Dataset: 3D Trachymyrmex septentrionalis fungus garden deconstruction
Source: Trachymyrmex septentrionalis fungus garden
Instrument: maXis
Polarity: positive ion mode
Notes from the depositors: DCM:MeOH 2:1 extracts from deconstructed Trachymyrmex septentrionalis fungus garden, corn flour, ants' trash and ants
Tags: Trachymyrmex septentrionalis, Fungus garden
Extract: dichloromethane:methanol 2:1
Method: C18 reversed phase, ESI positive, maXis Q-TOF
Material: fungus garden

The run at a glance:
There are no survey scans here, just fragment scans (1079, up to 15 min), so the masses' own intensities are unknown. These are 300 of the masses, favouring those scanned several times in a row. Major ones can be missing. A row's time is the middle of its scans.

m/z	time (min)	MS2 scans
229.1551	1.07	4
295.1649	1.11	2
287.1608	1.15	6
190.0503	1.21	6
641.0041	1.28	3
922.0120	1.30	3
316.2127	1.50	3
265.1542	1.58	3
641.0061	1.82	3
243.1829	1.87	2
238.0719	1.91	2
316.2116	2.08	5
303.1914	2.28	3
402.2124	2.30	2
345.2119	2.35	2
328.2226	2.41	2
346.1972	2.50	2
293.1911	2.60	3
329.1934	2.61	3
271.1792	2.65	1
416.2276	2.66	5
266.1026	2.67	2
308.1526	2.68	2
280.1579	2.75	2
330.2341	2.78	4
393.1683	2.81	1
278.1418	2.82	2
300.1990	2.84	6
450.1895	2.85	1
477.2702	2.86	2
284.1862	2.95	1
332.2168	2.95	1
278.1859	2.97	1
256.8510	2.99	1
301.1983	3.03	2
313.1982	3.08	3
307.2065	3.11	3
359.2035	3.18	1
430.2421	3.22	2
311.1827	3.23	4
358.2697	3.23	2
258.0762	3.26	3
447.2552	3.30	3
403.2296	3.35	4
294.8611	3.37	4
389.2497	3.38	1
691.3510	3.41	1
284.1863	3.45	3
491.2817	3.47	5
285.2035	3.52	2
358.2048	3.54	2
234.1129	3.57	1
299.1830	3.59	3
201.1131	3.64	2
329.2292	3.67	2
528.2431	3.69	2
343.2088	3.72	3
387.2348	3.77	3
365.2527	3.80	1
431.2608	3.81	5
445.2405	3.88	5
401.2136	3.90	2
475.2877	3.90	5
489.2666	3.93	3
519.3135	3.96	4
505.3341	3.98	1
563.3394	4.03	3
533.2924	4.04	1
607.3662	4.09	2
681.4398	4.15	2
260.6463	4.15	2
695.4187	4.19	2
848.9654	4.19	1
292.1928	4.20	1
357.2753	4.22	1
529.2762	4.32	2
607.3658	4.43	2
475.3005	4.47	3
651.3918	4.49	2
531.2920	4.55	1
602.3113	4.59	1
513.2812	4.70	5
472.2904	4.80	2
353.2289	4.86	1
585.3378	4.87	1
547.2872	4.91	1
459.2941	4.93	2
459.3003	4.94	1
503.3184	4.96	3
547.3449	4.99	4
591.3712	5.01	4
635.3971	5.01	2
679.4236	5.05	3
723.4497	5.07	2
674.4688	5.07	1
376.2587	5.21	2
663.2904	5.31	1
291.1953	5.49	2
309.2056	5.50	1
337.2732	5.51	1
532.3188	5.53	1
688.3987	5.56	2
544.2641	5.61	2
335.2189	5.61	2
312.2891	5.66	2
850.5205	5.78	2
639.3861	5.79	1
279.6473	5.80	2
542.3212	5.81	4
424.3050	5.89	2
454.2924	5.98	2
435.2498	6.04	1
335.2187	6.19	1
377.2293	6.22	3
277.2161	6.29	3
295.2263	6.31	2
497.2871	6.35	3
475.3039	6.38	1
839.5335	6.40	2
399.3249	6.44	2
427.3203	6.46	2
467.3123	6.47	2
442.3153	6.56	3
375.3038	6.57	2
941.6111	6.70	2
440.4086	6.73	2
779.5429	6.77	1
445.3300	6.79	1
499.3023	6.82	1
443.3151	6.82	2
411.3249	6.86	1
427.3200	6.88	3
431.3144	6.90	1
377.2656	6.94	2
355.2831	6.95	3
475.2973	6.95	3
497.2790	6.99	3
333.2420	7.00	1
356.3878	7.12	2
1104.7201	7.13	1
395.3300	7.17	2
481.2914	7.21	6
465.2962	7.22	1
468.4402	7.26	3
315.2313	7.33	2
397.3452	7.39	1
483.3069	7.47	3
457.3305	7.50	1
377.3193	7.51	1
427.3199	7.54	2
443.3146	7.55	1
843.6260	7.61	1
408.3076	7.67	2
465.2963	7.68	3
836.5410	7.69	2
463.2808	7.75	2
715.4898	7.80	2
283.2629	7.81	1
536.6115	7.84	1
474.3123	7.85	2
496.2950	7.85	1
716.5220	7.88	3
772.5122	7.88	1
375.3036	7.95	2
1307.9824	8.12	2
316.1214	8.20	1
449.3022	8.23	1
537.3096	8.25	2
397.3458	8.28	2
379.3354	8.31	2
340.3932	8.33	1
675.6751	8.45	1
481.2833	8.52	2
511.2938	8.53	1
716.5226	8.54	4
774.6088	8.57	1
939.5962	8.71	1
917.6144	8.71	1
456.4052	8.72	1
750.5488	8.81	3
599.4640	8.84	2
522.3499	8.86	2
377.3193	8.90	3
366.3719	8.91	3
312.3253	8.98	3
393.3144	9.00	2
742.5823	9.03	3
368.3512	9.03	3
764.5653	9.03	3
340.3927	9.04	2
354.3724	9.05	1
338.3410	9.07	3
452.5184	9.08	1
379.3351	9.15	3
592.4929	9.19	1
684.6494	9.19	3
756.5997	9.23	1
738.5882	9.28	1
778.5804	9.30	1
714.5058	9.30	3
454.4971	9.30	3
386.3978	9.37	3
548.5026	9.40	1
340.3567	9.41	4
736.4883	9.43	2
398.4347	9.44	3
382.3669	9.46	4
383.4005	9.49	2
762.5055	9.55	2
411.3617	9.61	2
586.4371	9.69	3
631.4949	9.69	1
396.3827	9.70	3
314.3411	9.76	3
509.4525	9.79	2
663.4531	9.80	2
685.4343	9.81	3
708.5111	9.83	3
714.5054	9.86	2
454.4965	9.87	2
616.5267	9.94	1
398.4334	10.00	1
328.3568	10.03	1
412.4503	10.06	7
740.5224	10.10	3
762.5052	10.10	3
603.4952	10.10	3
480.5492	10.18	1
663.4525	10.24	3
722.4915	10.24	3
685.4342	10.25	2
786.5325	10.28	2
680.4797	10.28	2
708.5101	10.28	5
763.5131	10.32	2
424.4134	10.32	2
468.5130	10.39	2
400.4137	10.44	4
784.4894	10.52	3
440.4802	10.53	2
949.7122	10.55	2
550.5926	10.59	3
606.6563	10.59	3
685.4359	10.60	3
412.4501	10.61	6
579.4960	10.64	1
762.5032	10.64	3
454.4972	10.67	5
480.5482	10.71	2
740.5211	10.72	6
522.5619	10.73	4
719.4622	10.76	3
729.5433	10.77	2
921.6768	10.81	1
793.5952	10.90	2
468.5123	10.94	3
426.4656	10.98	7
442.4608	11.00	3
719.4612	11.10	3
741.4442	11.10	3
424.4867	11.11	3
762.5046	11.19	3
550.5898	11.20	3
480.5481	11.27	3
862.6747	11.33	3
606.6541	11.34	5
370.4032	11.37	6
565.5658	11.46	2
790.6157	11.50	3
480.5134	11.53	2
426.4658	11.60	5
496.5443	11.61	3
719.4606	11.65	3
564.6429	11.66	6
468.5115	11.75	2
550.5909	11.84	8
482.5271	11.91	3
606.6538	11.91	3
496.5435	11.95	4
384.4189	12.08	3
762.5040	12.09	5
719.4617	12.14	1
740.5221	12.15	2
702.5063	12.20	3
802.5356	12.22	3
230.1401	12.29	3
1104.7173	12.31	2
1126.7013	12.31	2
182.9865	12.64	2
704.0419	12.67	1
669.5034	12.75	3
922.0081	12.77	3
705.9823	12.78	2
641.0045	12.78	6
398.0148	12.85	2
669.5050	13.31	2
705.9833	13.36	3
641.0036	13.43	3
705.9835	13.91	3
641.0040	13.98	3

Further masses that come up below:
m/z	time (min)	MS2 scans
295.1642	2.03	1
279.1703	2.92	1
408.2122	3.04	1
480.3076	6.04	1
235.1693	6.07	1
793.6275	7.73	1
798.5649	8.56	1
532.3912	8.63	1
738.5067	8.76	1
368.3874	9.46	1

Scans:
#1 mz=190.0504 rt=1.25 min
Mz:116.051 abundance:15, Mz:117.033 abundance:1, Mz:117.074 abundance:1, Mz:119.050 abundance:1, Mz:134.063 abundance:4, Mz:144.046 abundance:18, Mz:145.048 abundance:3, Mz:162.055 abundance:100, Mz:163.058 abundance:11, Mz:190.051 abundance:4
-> [M+H]+ of C10H7NO3, probably Kynurenic acid, O=C(O)c1cc(=O)c2ccccc2[nH]1. Confidence 0.80. Likely class: Quinolines and derivatives.
Structure candidates for C10H7NO3 [M+H]+, most likely first:
  Kynurenic acid, O=C(O)c1cc(=O)c2ccccc2[nH]1 (0.80)
  8-hydroxy-2-quinolinecarboxylic acid, O=C(O)c1ccc2cccc(O)c2n1 (0.05)
  none of these (0.15)
Fragment ions:
  190.051 = precursor
  162.055 = C9H8NO2+
  116.051 = C8H6N+

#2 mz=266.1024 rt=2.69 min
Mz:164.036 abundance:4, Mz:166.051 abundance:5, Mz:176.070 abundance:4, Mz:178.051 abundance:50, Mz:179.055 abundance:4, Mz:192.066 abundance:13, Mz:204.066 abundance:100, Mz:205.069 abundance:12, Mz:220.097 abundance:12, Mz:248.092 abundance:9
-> [M+H]+ of C13H15NO5; best candidate, uncertain: Meyeroguilline A, O=C(O)CCCCN1Cc2c(O)cc(O)cc2C1=O. Confidence 0.67.
Structure candidates for C13H15NO5 [M+H]+, most likely first:
  Meyeroguilline A, O=C(O)CCCCN1Cc2c(O)cc(O)cc2C1=O (0.67)
  none of these (0.33)
Fragment ions:
  248.092 = C13H14NO4+
  220.097 = C12H14NO3+
  204.066 = C11H10NO3+
  192.066 = C10H10NO3+
  178.051 = C9H8NO3+
  176.070 = C10H10NO2+
  166.051 = C8H8NO3+

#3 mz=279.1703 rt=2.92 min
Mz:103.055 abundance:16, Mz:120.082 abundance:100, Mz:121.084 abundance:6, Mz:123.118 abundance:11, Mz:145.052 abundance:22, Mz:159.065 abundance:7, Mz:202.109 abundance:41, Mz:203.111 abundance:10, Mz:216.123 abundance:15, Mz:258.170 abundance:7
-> Tentatively H-Leu-Phe-OH, CC(C)CC(N)C(=O)NC(Cc1ccccc1)C(=O)O or a related isomer (C15H22N2O3, [M+H]+). Confidence 0.64. Likely class: Carboxylic acids and derivatives.
Fragment ions:
  145.052 = C9H7NO+•
  123.118 = C9H15+
  120.082 = C8H10N+
  103.055 = C8H7+

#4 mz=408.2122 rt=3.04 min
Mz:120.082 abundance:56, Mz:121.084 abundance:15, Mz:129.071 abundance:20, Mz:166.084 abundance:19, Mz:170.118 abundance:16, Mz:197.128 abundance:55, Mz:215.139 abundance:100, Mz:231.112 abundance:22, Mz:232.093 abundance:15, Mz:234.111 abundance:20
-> Tentatively Glu-Ile-Phe, CCC(C)C(NC(=O)C(N)CCC(=O)O)C(=O)NC(Cc1ccccc1)C(=O)O or a related isomer (C20H29N3O6, [M+H]+). Confidence 0.52. Likely class: Polypeptides.
Structure candidates for C20H29N3O6 [M+H]+, most likely first:
  Glu-Ile-Phe, CCC(C)C(NC(=O)C(N)CCC(=O)O)C(=O)NC(Cc1ccccc1)C(=O)O (0.22)
  Glu-Leu-Phe, CC(C)CC(NC(=O)C(N)CCC(=O)O)C(=O)NC(Cc1ccccc1)C(=O)O (0.05)
  none of these (0.73)
Fragment ions:
  232.093 = C8H14N3O5+
  215.139 = C10H19N2O3+
  170.118 = C9H16NO2+
  129.071 = C10H9+
  120.082 = C8H10N+

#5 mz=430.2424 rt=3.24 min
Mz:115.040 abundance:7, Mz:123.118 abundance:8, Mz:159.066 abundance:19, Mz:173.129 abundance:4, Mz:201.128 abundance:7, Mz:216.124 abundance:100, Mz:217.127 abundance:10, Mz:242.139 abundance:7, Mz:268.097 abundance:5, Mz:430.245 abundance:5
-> [M+H]+ of C21H35NO8, probably COC(=O)CCC(=O)OCCN1C(C)(C)CC(OC(=O)CCC(=O)OC)CC1(C)C. Confidence 0.77. Likely class: Carboxylic acids and derivatives.
Structure candidates for C21H35NO8 [M+H]+, most likely first:
  COC(=O)CCC(=O)OCCN1C(C)(C)CC(OC(=O)CCC(=O)OC)CC1(C)C (0.77)
  none of these (0.23)
Fragment ions:
  430.245 = precursor
  242.139 = C12H20NO4+
  216.124 = C10H18NO4+
  201.128 = C14H17O+
  159.066 = C7H11O4+
  123.118 = C9H15+
  115.040 = C5H7O3+

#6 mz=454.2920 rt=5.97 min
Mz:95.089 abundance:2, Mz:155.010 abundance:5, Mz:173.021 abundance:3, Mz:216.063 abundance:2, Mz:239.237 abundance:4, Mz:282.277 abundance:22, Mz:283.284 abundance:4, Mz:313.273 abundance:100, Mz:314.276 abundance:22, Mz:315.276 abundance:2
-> Lipid: LPE 16:0 (C21H44NO7P, [M+H]+).
Fragment ions:
  313.273 = C19H37O3+
  155.010 = C3H8O5P+

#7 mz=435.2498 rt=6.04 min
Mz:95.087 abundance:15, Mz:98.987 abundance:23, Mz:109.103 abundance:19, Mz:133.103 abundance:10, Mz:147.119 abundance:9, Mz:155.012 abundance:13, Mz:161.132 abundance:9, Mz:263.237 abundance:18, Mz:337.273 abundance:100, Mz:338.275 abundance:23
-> Probably LPA 18:2, C21H39O7P, as [M+H]+. A better scan would help confirm this. Confidence 0.70.
Fragment ions:
  337.273 = C21H37O3+
  263.237 = C18H31O+
  155.012 = C3H8O5P+
  109.103 = C8H13+

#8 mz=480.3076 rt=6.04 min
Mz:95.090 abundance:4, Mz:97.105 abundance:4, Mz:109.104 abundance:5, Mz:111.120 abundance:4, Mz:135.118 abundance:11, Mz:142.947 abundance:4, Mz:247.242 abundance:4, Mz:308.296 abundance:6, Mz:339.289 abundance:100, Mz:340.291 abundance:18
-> Fragments are those of a lysophosphatidylethanolamine. Mass fits LPE 18:1, C23H46NO7P, as [M+H]+.
Fragment ions:
  339.289 = C21H39O3+
  308.296 = C20H38NO+
  247.242 = C18H31+
  135.118 = C10H15+

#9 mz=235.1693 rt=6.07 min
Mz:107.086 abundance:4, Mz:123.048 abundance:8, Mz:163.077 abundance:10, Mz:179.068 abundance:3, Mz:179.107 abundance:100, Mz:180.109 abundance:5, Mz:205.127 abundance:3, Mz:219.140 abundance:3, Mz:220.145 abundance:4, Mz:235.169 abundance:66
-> [M+H]+ of C15H22O2; best candidate, uncertain: 3,5-Ditert-butyl-4-hydroxybenzaldehyde, CC(C)(C)c1cc(C=O)cc(C(C)(C)C)c1O. A better scan would help confirm this. Confidence 0.68.
Structure candidates for C15H22O2 [M+H]+, most likely first:
  3,5-Ditert-butyl-4-hydroxybenzaldehyde, CC(C)(C)c1cc(C=O)cc(C(C)(C)C)c1O (0.68)
  3,5-Di-tert-butylsalicylaldehyde, CC(C)(C)c1cc(C=O)c(O)c(C(C)(C)C)c1 (0.14)
  3,5-Di-tert-butylbenzoic acid, CC(C)(C)c1cc(C(=O)O)cc(C(C)(C)C)c1 (0.04)
  none of these (0.14)
Fragment ions:
  235.169 = precursor
  179.107 = C11H15O2+

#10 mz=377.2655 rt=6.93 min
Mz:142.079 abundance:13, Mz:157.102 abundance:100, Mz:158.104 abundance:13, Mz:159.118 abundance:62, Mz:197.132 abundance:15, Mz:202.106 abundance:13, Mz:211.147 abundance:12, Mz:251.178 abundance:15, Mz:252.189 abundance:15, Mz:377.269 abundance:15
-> Probably MG 18:2, C21H38O4, as [M+Na]+. Another ion of the same compound would help confirm this. Confidence 0.90.
Fragment ions:
  377.269 = precursor
  159.118 = C12H15+
  157.102 = C12H13+
  142.079 = C11H10+•

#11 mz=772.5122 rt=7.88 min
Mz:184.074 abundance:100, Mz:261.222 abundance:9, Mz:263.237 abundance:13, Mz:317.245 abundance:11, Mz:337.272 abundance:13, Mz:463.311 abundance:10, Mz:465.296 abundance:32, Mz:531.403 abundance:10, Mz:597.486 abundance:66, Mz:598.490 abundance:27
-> Probably PS 35:3, C41H74NO10P, as [M+H]+. Confidence 0.84.
Fragment ions:
  531.403 = C33H55O5+
  465.296 = C23H46O7P+
  263.237 = C18H31O+
  261.222 = C18H29O+
  184.074 = C5H15NO4P+

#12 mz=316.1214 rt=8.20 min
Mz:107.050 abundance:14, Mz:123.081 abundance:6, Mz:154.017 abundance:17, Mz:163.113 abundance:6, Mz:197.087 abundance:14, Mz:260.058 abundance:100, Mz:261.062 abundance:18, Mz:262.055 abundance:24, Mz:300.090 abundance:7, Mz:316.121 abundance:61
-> [M+H]+ of C17H18ClN3O, probably Bumetrizole, Cc1cc(-n2nc3ccc(Cl)cc3n2)c(O)c(C(C)(C)C)c1. Confidence 0.88. Likely class: Azoles.
Structure candidates for C17H18ClN3O [M+H]+, most likely first:
  Bumetrizole, Cc1cc(-n2nc3ccc(Cl)cc3n2)c(O)c(C(C)(C)C)c1 (0.88)
  none of these (0.12)
Fragment ions:
  316.121 = precursor
  300.090 = C16H15ClN3O+
  260.058 = C13H11ClN3O+
  163.113 = C11H15O+
  154.017 = C6H5ClN3+
  123.081 = C8H11O+
  107.050 = C7H7O+

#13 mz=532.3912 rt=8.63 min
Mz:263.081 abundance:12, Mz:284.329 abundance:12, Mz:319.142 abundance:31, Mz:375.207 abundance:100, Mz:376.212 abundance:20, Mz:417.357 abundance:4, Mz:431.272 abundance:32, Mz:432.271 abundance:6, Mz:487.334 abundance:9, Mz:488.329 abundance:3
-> [M+NH4]+ of C32H51O3P, probably Irgafos 38, CCOP(Oc1c(C)cc(C(C)(C)C)cc1C(C)(C)C)Oc1c(C)cc(C(C)(C)C)cc1C(C)(C)C. A better scan would help confirm this. Confidence 0.77.
Structure candidates for C32H51O3P [M+NH4]+, most likely first:
  Irgafos 38, CCOP(Oc1c(C)cc(C(C)(C)C)cc1C(C)(C)C)Oc1c(C)cc(C(C)(C)C)cc1C(C)(C)C (0.77)
  none of these (0.23)
Fragment ions:
  487.334 = C30H48O3P+
  431.272 = C26H40O3P+
  375.207 = C22H32O3P+

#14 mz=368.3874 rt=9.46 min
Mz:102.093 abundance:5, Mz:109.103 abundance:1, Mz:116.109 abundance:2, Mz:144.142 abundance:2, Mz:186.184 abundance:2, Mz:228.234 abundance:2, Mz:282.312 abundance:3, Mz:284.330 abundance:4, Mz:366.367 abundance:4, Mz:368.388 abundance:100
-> Tentatively amylamine-C19:0, CCCCCCCCCCCCCCCCCCC(=O)NCCCCC or a related isomer (C24H49NO, [M+H]+).

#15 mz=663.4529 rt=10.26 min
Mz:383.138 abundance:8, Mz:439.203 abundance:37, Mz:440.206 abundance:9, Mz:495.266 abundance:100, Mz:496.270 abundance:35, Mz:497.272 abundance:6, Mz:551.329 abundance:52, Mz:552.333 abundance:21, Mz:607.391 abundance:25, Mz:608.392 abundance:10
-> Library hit: Tris(2,4-di-tert-butylphenyl)phosphate; C42H63O4P; [M+H]+; CC(C)(C)c1cc(C(C)(C)C)ccc1OP(=O)(Oc1ccc(C(C)(C)C)cc1C(C)(C)C)Oc1ccc(C(C)(C)C)cc1C(C)(C)C. Compound class: Organic acids and derivatives > Organic phosphoric acids and derivatives.
Fragment ions:
  607.391 = C38H56O4P+
  551.329 = C34H48O4P+
  495.266 = C30H40O4P+
  439.203 = C26H32O4P+

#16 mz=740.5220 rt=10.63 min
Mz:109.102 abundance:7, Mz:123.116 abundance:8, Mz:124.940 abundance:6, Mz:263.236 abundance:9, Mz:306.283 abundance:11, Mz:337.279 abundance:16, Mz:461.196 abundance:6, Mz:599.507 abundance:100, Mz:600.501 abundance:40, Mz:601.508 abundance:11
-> Fragments are those of a phosphatidylethanolamine. Mass fits PE 36:4, C41H74NO8P, as [M+H]+.
Fragment ions:
  600.501 = C38H66NO4+
  599.507 = C39H67O4+
  337.279 = C24H35N+•
  263.236 = C18H31O+
  109.102 = C8H13+

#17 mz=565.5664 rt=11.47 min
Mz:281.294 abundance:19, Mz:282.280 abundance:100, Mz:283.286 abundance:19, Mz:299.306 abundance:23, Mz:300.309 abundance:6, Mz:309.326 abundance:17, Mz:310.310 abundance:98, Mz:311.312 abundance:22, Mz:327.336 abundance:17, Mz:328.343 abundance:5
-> Likely N-[2-(hexadecanoylamino)ethyl]octadecanamide, CCCCCCCCCCCCCCCCCC(=O)NCCNC(=O)CCCCCCCCCCCCCCC or a close isomer (C36H72N2O2, [M+H]+). Confidence 0.73. Likely class: Fatty Acyls.
Fragment ions:
  327.336 = C20H43N2O+
  310.310 = C20H40NO+
  309.326 = C20H41N2+
  299.306 = C18H39N2O+
  282.280 = C18H36NO+
  281.294 = C18H37N2+

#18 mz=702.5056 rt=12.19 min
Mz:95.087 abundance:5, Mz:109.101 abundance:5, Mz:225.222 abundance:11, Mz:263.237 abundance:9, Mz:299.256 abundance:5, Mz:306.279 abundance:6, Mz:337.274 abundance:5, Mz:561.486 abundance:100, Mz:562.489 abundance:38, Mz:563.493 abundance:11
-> phosphatidylethanolamine; PE 33:2; C38H72NO8P; [M+H]+. Only the total of carbons and double bonds is known.
Fragment ions:
  561.486 = C36H65O4+
  337.274 = C21H37O3+
  306.279 = C20H36NO+
  263.237 = C18H31O+
  225.222 = C15H29O+
  109.101 = C8H13+

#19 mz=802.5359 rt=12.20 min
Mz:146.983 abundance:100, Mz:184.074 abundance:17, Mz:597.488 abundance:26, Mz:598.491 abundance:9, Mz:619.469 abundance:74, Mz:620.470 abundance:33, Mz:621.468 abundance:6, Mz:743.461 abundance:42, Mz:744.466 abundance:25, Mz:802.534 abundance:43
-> [M+Na]+ of PC 36:5, C44H78NO8P. Confidence 0.97.
Fragment ions:
  802.534 = precursor
  743.461 = C41H69NaO8P+
  146.983 = C2H5NaO4P+

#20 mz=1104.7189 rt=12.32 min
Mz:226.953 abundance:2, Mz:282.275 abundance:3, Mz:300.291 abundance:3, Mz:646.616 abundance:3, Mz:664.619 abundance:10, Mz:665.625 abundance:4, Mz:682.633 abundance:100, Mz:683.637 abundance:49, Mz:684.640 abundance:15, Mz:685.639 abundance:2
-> Tentatively MIPC-D (C24), CCCCCCCCCCCCCCCCCCCCCC(O)C(O)C(=O)NC(COP(=O)(O)OC1C(O)C(O)C(O)C(O)C1OC1OC(CO)C(O)C(O)C1O)C(O)C(O)CCCCCCCCCCCCCC or a related isomer (C54H106NO19P, [M+H]+). Confidence 0.52.
Structure candidates for C54H106NO19P [M+H]+, most likely first:
  MIPC-D (C24), CCCCCCCCCCCCCCCCCCCCCC(O)C(O)C(=O)NC(COP(=O)(O)OC1C(O)C(O)C(O)C(O)C1OC1OC(CO)C(O)C(O)C1O)C(O)C(O)CCCCCCCCCCCCCC (0.10)
  none of these (0.90)

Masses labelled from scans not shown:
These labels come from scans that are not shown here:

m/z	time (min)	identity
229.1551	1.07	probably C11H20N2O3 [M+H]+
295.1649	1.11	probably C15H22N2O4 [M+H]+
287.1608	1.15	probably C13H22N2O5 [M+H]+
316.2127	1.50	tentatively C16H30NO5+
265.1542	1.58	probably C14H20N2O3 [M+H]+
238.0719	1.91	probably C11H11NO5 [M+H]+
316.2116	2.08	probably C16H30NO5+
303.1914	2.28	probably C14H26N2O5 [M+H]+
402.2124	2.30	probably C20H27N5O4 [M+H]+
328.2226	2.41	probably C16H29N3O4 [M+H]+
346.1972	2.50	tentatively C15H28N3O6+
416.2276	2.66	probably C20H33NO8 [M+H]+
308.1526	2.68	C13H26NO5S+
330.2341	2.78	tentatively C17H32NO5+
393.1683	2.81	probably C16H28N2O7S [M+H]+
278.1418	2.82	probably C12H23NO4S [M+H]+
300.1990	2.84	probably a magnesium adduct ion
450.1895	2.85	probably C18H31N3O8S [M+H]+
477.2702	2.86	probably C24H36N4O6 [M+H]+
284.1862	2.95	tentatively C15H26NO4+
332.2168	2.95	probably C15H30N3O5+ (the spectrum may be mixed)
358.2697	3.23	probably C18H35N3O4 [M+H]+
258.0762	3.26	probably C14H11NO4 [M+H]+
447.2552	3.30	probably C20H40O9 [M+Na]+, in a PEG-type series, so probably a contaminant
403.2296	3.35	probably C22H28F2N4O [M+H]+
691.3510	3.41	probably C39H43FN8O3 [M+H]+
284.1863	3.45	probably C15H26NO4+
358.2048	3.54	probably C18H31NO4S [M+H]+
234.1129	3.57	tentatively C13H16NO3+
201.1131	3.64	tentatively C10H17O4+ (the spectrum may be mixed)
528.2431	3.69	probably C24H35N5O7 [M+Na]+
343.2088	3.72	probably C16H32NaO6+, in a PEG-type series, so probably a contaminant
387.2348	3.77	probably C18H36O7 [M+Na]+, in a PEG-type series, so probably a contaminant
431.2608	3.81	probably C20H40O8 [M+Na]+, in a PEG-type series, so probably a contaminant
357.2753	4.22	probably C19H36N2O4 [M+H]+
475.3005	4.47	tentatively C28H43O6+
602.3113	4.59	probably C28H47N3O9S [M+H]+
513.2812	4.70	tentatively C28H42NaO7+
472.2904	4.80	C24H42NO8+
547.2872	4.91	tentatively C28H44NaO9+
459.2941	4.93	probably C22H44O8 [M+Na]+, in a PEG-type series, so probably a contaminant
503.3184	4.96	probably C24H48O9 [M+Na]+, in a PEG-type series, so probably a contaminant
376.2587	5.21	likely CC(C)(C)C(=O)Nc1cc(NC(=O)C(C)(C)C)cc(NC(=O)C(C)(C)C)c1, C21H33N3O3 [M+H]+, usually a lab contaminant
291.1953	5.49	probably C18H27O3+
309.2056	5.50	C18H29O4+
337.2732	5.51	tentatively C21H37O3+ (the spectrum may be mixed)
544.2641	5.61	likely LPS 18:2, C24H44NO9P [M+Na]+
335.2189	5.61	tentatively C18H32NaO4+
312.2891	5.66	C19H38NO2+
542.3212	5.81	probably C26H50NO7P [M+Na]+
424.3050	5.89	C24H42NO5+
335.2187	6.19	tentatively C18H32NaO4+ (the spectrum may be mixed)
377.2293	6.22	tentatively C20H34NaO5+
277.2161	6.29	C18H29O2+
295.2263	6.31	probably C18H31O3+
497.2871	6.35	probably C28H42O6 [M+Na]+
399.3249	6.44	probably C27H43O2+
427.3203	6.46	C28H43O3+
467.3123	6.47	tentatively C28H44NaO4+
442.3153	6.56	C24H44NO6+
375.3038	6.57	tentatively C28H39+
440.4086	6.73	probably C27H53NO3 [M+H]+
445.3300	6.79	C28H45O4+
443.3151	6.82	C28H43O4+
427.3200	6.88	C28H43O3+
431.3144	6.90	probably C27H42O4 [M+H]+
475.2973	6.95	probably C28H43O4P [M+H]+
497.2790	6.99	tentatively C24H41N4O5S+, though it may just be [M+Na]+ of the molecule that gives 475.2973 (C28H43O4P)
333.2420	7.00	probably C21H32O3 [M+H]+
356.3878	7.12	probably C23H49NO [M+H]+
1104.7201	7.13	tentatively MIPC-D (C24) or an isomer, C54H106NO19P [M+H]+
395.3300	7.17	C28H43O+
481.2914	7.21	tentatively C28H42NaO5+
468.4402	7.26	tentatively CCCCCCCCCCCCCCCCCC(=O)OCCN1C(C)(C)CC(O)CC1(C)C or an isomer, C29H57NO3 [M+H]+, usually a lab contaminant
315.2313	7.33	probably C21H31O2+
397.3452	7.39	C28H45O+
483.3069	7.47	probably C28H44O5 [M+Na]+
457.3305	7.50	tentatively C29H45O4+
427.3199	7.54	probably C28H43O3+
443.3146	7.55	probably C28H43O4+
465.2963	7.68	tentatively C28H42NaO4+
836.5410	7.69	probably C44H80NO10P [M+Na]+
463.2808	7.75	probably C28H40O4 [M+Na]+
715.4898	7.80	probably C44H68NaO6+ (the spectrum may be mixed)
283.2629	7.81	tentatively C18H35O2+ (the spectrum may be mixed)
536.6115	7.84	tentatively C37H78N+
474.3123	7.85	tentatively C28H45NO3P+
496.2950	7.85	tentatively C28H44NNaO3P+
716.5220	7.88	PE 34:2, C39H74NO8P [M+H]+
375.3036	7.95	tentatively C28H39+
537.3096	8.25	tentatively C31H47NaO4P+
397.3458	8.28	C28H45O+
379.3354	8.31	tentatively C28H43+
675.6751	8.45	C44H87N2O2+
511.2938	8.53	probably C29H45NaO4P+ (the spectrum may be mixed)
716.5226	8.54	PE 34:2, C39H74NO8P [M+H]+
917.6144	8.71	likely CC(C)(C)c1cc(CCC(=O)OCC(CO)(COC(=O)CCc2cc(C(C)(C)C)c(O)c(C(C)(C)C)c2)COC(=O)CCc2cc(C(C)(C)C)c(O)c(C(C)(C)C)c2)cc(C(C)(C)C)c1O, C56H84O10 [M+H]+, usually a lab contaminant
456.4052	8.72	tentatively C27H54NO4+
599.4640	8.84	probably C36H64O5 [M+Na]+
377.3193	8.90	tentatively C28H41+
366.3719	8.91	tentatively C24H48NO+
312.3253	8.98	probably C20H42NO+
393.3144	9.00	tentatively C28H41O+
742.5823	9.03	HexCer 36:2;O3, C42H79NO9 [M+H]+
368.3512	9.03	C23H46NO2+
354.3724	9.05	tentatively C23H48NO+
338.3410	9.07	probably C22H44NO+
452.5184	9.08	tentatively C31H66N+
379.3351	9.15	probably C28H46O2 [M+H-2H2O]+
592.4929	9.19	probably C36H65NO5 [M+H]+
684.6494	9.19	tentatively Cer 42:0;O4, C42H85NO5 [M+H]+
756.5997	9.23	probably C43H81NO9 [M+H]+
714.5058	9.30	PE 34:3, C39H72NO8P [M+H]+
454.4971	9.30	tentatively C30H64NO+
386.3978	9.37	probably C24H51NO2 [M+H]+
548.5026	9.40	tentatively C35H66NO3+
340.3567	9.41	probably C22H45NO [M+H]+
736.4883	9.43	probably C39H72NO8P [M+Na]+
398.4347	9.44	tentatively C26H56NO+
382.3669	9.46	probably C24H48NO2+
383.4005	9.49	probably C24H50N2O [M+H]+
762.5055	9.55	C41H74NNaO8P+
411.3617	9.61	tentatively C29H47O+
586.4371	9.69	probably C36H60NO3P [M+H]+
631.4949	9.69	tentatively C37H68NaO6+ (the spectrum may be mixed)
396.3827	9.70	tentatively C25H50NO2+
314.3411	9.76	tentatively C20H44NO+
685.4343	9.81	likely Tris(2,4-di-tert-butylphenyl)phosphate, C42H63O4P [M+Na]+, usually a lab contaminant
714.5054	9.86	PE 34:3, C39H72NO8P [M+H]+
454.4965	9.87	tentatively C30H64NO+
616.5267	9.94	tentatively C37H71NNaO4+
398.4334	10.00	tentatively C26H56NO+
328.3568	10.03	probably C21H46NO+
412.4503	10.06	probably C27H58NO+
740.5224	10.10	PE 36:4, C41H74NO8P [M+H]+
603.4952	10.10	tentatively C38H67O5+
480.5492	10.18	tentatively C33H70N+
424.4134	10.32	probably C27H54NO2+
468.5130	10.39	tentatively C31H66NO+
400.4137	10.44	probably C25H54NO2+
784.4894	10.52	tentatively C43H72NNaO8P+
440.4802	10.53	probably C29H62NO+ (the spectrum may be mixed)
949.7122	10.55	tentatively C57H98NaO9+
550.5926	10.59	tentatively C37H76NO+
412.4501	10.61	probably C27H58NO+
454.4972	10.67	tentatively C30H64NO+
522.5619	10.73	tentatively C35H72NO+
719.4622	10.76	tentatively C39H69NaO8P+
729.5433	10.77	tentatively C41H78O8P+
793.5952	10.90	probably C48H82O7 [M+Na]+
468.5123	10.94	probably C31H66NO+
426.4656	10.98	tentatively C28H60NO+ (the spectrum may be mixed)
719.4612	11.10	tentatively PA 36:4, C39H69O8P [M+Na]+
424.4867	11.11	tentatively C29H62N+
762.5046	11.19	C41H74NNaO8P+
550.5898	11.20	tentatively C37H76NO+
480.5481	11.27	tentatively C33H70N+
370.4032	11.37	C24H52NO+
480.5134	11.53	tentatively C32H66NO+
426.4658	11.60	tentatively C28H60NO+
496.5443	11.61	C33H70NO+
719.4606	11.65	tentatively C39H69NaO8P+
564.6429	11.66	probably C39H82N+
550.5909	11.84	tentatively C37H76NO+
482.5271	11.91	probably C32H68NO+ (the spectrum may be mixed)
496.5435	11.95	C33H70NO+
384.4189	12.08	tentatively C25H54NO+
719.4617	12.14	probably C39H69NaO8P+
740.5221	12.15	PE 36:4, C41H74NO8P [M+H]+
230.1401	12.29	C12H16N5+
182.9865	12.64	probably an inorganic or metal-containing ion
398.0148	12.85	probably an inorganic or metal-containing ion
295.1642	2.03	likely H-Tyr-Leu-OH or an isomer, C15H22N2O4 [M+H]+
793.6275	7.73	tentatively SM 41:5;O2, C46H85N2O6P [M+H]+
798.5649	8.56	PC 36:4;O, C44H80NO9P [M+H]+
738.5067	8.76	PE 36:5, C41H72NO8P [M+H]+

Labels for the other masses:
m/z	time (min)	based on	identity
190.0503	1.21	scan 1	likely Kynurenic acid, C10H7NO3 [M+H]+
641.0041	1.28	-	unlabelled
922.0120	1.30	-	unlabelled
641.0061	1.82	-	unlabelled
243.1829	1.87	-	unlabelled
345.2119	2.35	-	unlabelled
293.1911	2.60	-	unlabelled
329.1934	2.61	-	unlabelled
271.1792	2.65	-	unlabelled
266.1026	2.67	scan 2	tentatively Meyeroguilline A, C13H15NO5 [M+H]+
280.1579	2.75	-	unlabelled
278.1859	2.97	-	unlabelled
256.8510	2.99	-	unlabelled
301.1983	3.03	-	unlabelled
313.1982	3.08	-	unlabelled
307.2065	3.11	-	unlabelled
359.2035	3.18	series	probably an ethoxylated polymer, one of a series with steps of C2H4O
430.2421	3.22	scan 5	likely COC(=O)CCC(=O)OCCN1C(C)(C)CC(OC(=O)CCC(=O)OC)CC1(C)C, C21H35NO8 [M+H]+, usually a lab contaminant
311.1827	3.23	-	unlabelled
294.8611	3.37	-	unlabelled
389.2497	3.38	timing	probably [M+H-2H2O]+ of the molecule that gives 447.2552 (C20H40O9), in a PEG-type series, so probably a contaminant
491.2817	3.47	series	probably an ethoxylated polymer, one of a series with steps of C2H4O
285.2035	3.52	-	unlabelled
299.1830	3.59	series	probably an ethoxylated polymer, one of a series with steps of C2H4O
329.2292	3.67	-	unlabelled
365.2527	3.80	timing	probably [M+H]+ of the molecule that gives 387.2348 (C18H36O7), in a PEG-type series, so probably a contaminant
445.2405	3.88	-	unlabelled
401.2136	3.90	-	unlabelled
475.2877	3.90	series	probably an ethoxylated polymer, one of a series with steps of C2H4O
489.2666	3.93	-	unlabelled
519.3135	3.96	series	probably an ethoxylated polymer, one of a series with steps of C2H4O
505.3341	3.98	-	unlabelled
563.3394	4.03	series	probably an ethoxylated polymer, one of a series with steps of C2H4O
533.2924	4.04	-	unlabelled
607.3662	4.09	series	probably an ethoxylated polymer, one of a series with steps of C2H4O
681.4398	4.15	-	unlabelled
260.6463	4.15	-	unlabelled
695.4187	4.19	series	probably an ethoxylated polymer, one of a series with steps of C2H4O
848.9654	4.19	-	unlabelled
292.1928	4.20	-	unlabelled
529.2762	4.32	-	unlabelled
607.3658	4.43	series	probably an ethoxylated polymer, one of a series with steps of C2H4O
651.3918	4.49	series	probably an ethoxylated polymer, one of a series with steps of C2H4O
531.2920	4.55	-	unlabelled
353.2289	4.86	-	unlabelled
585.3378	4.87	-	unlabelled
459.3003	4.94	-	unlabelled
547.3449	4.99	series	probably an ethoxylated polymer, one of a series with steps of C2H4O
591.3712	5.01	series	probably an ethoxylated polymer, one of a series with steps of C2H4O
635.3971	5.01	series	probably an ethoxylated polymer, one of a series with steps of C2H4O
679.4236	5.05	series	probably an ethoxylated polymer, one of a series with steps of C2H4O
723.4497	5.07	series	probably an ethoxylated polymer, one of a series with steps of C2H4O
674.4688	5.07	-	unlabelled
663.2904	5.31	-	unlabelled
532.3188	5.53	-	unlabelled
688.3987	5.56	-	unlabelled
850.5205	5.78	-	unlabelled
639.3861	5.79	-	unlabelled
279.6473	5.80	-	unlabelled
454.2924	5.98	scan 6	LPE 16:0, C21H44NO7P [M+H]+
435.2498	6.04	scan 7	likely LPA 18:2, C21H39O7P [M+H]+
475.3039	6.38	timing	probably [M+H]+ of the molecule that gives 497.2871 (C28H42O6)
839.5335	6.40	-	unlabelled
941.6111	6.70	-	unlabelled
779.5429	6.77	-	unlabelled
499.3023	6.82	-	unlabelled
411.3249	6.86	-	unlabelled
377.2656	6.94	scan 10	likely MG 18:2, C21H38O4 [M+Na]+
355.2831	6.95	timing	probably [M+H]+ of the molecule that gives 377.2656 (likely MG 18:2)
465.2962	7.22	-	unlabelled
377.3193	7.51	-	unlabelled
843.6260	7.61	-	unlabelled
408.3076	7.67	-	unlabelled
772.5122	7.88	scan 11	likely PS 35:3, C41H74NO10P [M+H]+
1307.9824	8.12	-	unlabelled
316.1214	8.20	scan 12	likely Bumetrizole, C17H18ClN3O [M+H]+, usually a lab contaminant
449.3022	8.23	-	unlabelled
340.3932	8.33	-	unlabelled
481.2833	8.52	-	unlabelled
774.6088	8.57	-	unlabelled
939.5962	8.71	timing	probably [M+Na]+ of the molecule that gives 917.6144 (C56H84O10), usually a lab contaminant
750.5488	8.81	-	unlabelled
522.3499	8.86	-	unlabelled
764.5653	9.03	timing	probably [M+Na]+ of the molecule that gives 742.5823 (HexCer 36:2;O3)
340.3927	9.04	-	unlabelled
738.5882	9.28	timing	probably [M+H-H2O]+ of the molecule that gives 756.5997 (C43H81NO9)
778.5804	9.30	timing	probably [M+Na]+ of the molecule that gives 756.5997 (C43H81NO9)
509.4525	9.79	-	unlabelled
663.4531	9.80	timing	probably [M+H]+ of the molecule that gives 685.4343 (likely Tris(2,4-di-tert-butylphenyl)phosphate), usually a lab contaminant
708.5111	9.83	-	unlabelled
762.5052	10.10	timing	probably [M+Na]+ of the molecule that gives 740.5224 (PE 36:4)
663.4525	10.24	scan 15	putatively Tris(2,4-di-tert-butylphenyl)phosphate, C42H63O4P [M+H]+, usually a lab contaminant
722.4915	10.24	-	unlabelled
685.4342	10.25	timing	probably [M+Na]+ of the molecule that gives 663.4525 (putatively Tris(2,4-di-tert-butylphenyl)phosphate), usually a lab contaminant
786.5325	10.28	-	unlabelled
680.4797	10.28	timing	probably [M+NH4]+ of the molecule that gives 663.4525 (putatively Tris(2,4-di-tert-butylphenyl)phosphate), usually a lab contaminant
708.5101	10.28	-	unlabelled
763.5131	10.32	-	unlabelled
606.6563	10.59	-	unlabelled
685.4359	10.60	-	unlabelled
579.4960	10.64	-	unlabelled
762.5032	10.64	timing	probably [M+Na]+ of the molecule that gives 740.5211 (PE 36:4)
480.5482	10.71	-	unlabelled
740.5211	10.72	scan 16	PE 36:4, C41H74NO8P [M+H]+
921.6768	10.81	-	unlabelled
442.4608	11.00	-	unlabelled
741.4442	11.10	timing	probably [M+2Na-H]+ of the molecule that gives 719.4612 (tentatively PA 36:4)
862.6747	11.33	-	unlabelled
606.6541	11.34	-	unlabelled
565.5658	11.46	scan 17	likely N-[2-(hexadecanoylamino)ethyl]octadecanamide or an isomer, C36H72N2O2 [M+H]+, usually a lab contaminant
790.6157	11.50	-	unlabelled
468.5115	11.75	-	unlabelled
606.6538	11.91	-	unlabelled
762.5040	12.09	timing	probably [M+Na]+ of the molecule that gives 740.5221 (PE 36:4)
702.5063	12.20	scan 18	PE 33:2, C38H72NO8P [M+H]+
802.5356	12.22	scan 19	PC 36:5, C44H78NO8P [M+Na]+
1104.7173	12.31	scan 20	tentatively MIPC-D (C24) or an isomer, C54H106NO19P [M+H]+
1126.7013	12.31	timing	probably [M+Na]+ of the molecule that gives 1104.7173 (tentatively MIPC-D (C24) or an isomer)
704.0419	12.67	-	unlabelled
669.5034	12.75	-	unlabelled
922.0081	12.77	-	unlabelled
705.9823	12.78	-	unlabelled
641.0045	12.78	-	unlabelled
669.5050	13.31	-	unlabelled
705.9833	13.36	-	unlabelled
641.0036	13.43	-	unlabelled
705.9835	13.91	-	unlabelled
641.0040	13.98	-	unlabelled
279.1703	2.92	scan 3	tentatively H-Leu-Phe-OH or an isomer, C15H22N2O3 [M+H]+
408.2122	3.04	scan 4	tentatively Glu-Ile-Phe or an isomer, C20H29N3O6 [M+H]+
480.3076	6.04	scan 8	LPE 18:1, C23H46NO7P [M+H]+
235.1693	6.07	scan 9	tentatively 3,5-Ditert-butyl-4-hydroxybenzaldehyde, C15H22O2 [M+H]+, usually a lab contaminant
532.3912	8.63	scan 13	likely Irgafos 38, C32H51O3P [M+NH4]+, usually a lab contaminant
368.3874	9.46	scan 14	tentatively amylamine-C19:0 or an isomer, C24H49NO [M+H]+

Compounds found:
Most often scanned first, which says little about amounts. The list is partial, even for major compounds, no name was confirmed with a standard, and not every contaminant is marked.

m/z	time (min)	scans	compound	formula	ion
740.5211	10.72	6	PE 36:4	C41H74NO8P	[M+H]+
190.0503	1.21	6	likely Kynurenic acid	C10H7NO3	[M+H]+
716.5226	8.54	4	PE 34:2	C39H74NO8P	[M+H]+
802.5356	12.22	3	PC 36:5	C44H78NO8P	[M+Na]+
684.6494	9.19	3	tentatively Cer 42:0;O4	C42H85NO5	[M+H]+
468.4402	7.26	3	tentatively CCCCCCCCCCCCCCCCCC(=O)OCCN1C(C)(C)CC(O)CC1(C)C or an isomer, usually a lab contaminant	C29H57NO3	[M+H]+
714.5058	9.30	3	PE 34:3	C39H72NO8P	[M+H]+
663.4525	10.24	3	putatively Tris(2,4-di-tert-butylphenyl)phosphate, usually a lab contaminant	C42H63O4P	[M+H]+
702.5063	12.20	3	PE 33:2	C38H72NO8P	[M+H]+
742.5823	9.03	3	HexCer 36:2;O3	C42H79NO9	[M+H]+
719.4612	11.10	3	tentatively PA 36:4	C39H69O8P	[M+Na]+
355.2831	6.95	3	likely MG 18:2	C21H38O4	probably [M+H]+
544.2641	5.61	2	likely LPS 18:2	C24H44NO9P	[M+Na]+
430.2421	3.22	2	likely COC(=O)CCC(=O)OCCN1C(C)(C)CC(OC(=O)CCC(=O)OC)CC1(C)C, usually a lab contaminant	C21H35NO8	[M+H]+
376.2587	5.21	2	likely CC(C)(C)C(=O)Nc1cc(NC(=O)C(C)(C)C)cc(NC(=O)C(C)(C)C)c1, usually a lab contaminant	C21H33N3O3	[M+H]+
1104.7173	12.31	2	tentatively MIPC-D (C24) or an isomer	C54H106NO19P	[M+H]+
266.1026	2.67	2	tentatively Meyeroguilline A	C13H15NO5	[M+H]+
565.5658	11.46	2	likely N-[2-(hexadecanoylamino)ethyl]octadecanamide or an isomer, usually a lab contaminant	C36H72N2O2	[M+H]+
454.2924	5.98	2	LPE 16:0	C21H44NO7P	[M+H]+
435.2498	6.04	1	likely LPA 18:2	C21H39O7P	[M+H]+
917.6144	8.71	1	likely CC(C)(C)c1cc(CCC(=O)OCC(CO)(COC(=O)CCc2cc(C(C)(C)C)c(O)c(C(C)(C)C)c2)COC(=O)CCc2cc(C(C)(C)C)c(O)c(C(C)(C)C)c2)cc(C(C)(C)C)c1O, usually a lab contaminant	C56H84O10	[M+H]+
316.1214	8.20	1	likely Bumetrizole, usually a lab contaminant	C17H18ClN3O	[M+H]+
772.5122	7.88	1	likely PS 35:3	C41H74NO10P	[M+H]+
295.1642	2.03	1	likely H-Tyr-Leu-OH or an isomer	C15H22N2O4	[M+H]+
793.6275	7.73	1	tentatively SM 41:5;O2	C46H85N2O6P	[M+H]+
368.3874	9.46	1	tentatively amylamine-C19:0 or an isomer	C24H49NO	[M+H]+
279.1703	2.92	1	tentatively H-Leu-Phe-OH or an isomer	C15H22N2O3	[M+H]+
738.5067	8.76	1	PE 36:5	C41H72NO8P	[M+H]+
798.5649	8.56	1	PC 36:4;O	C44H80NO9P	[M+H]+
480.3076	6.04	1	LPE 18:1	C23H46NO7P	[M+H]+
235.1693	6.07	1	tentatively 3,5-Ditert-butyl-4-hydroxybenzaldehyde, usually a lab contaminant	C15H22O2	[M+H]+
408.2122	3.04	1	tentatively Glu-Ile-Phe or an isomer	C20H29N3O6	[M+H]+
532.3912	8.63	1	likely Irgafos 38, usually a lab contaminant	C32H51O3P	[M+NH4]+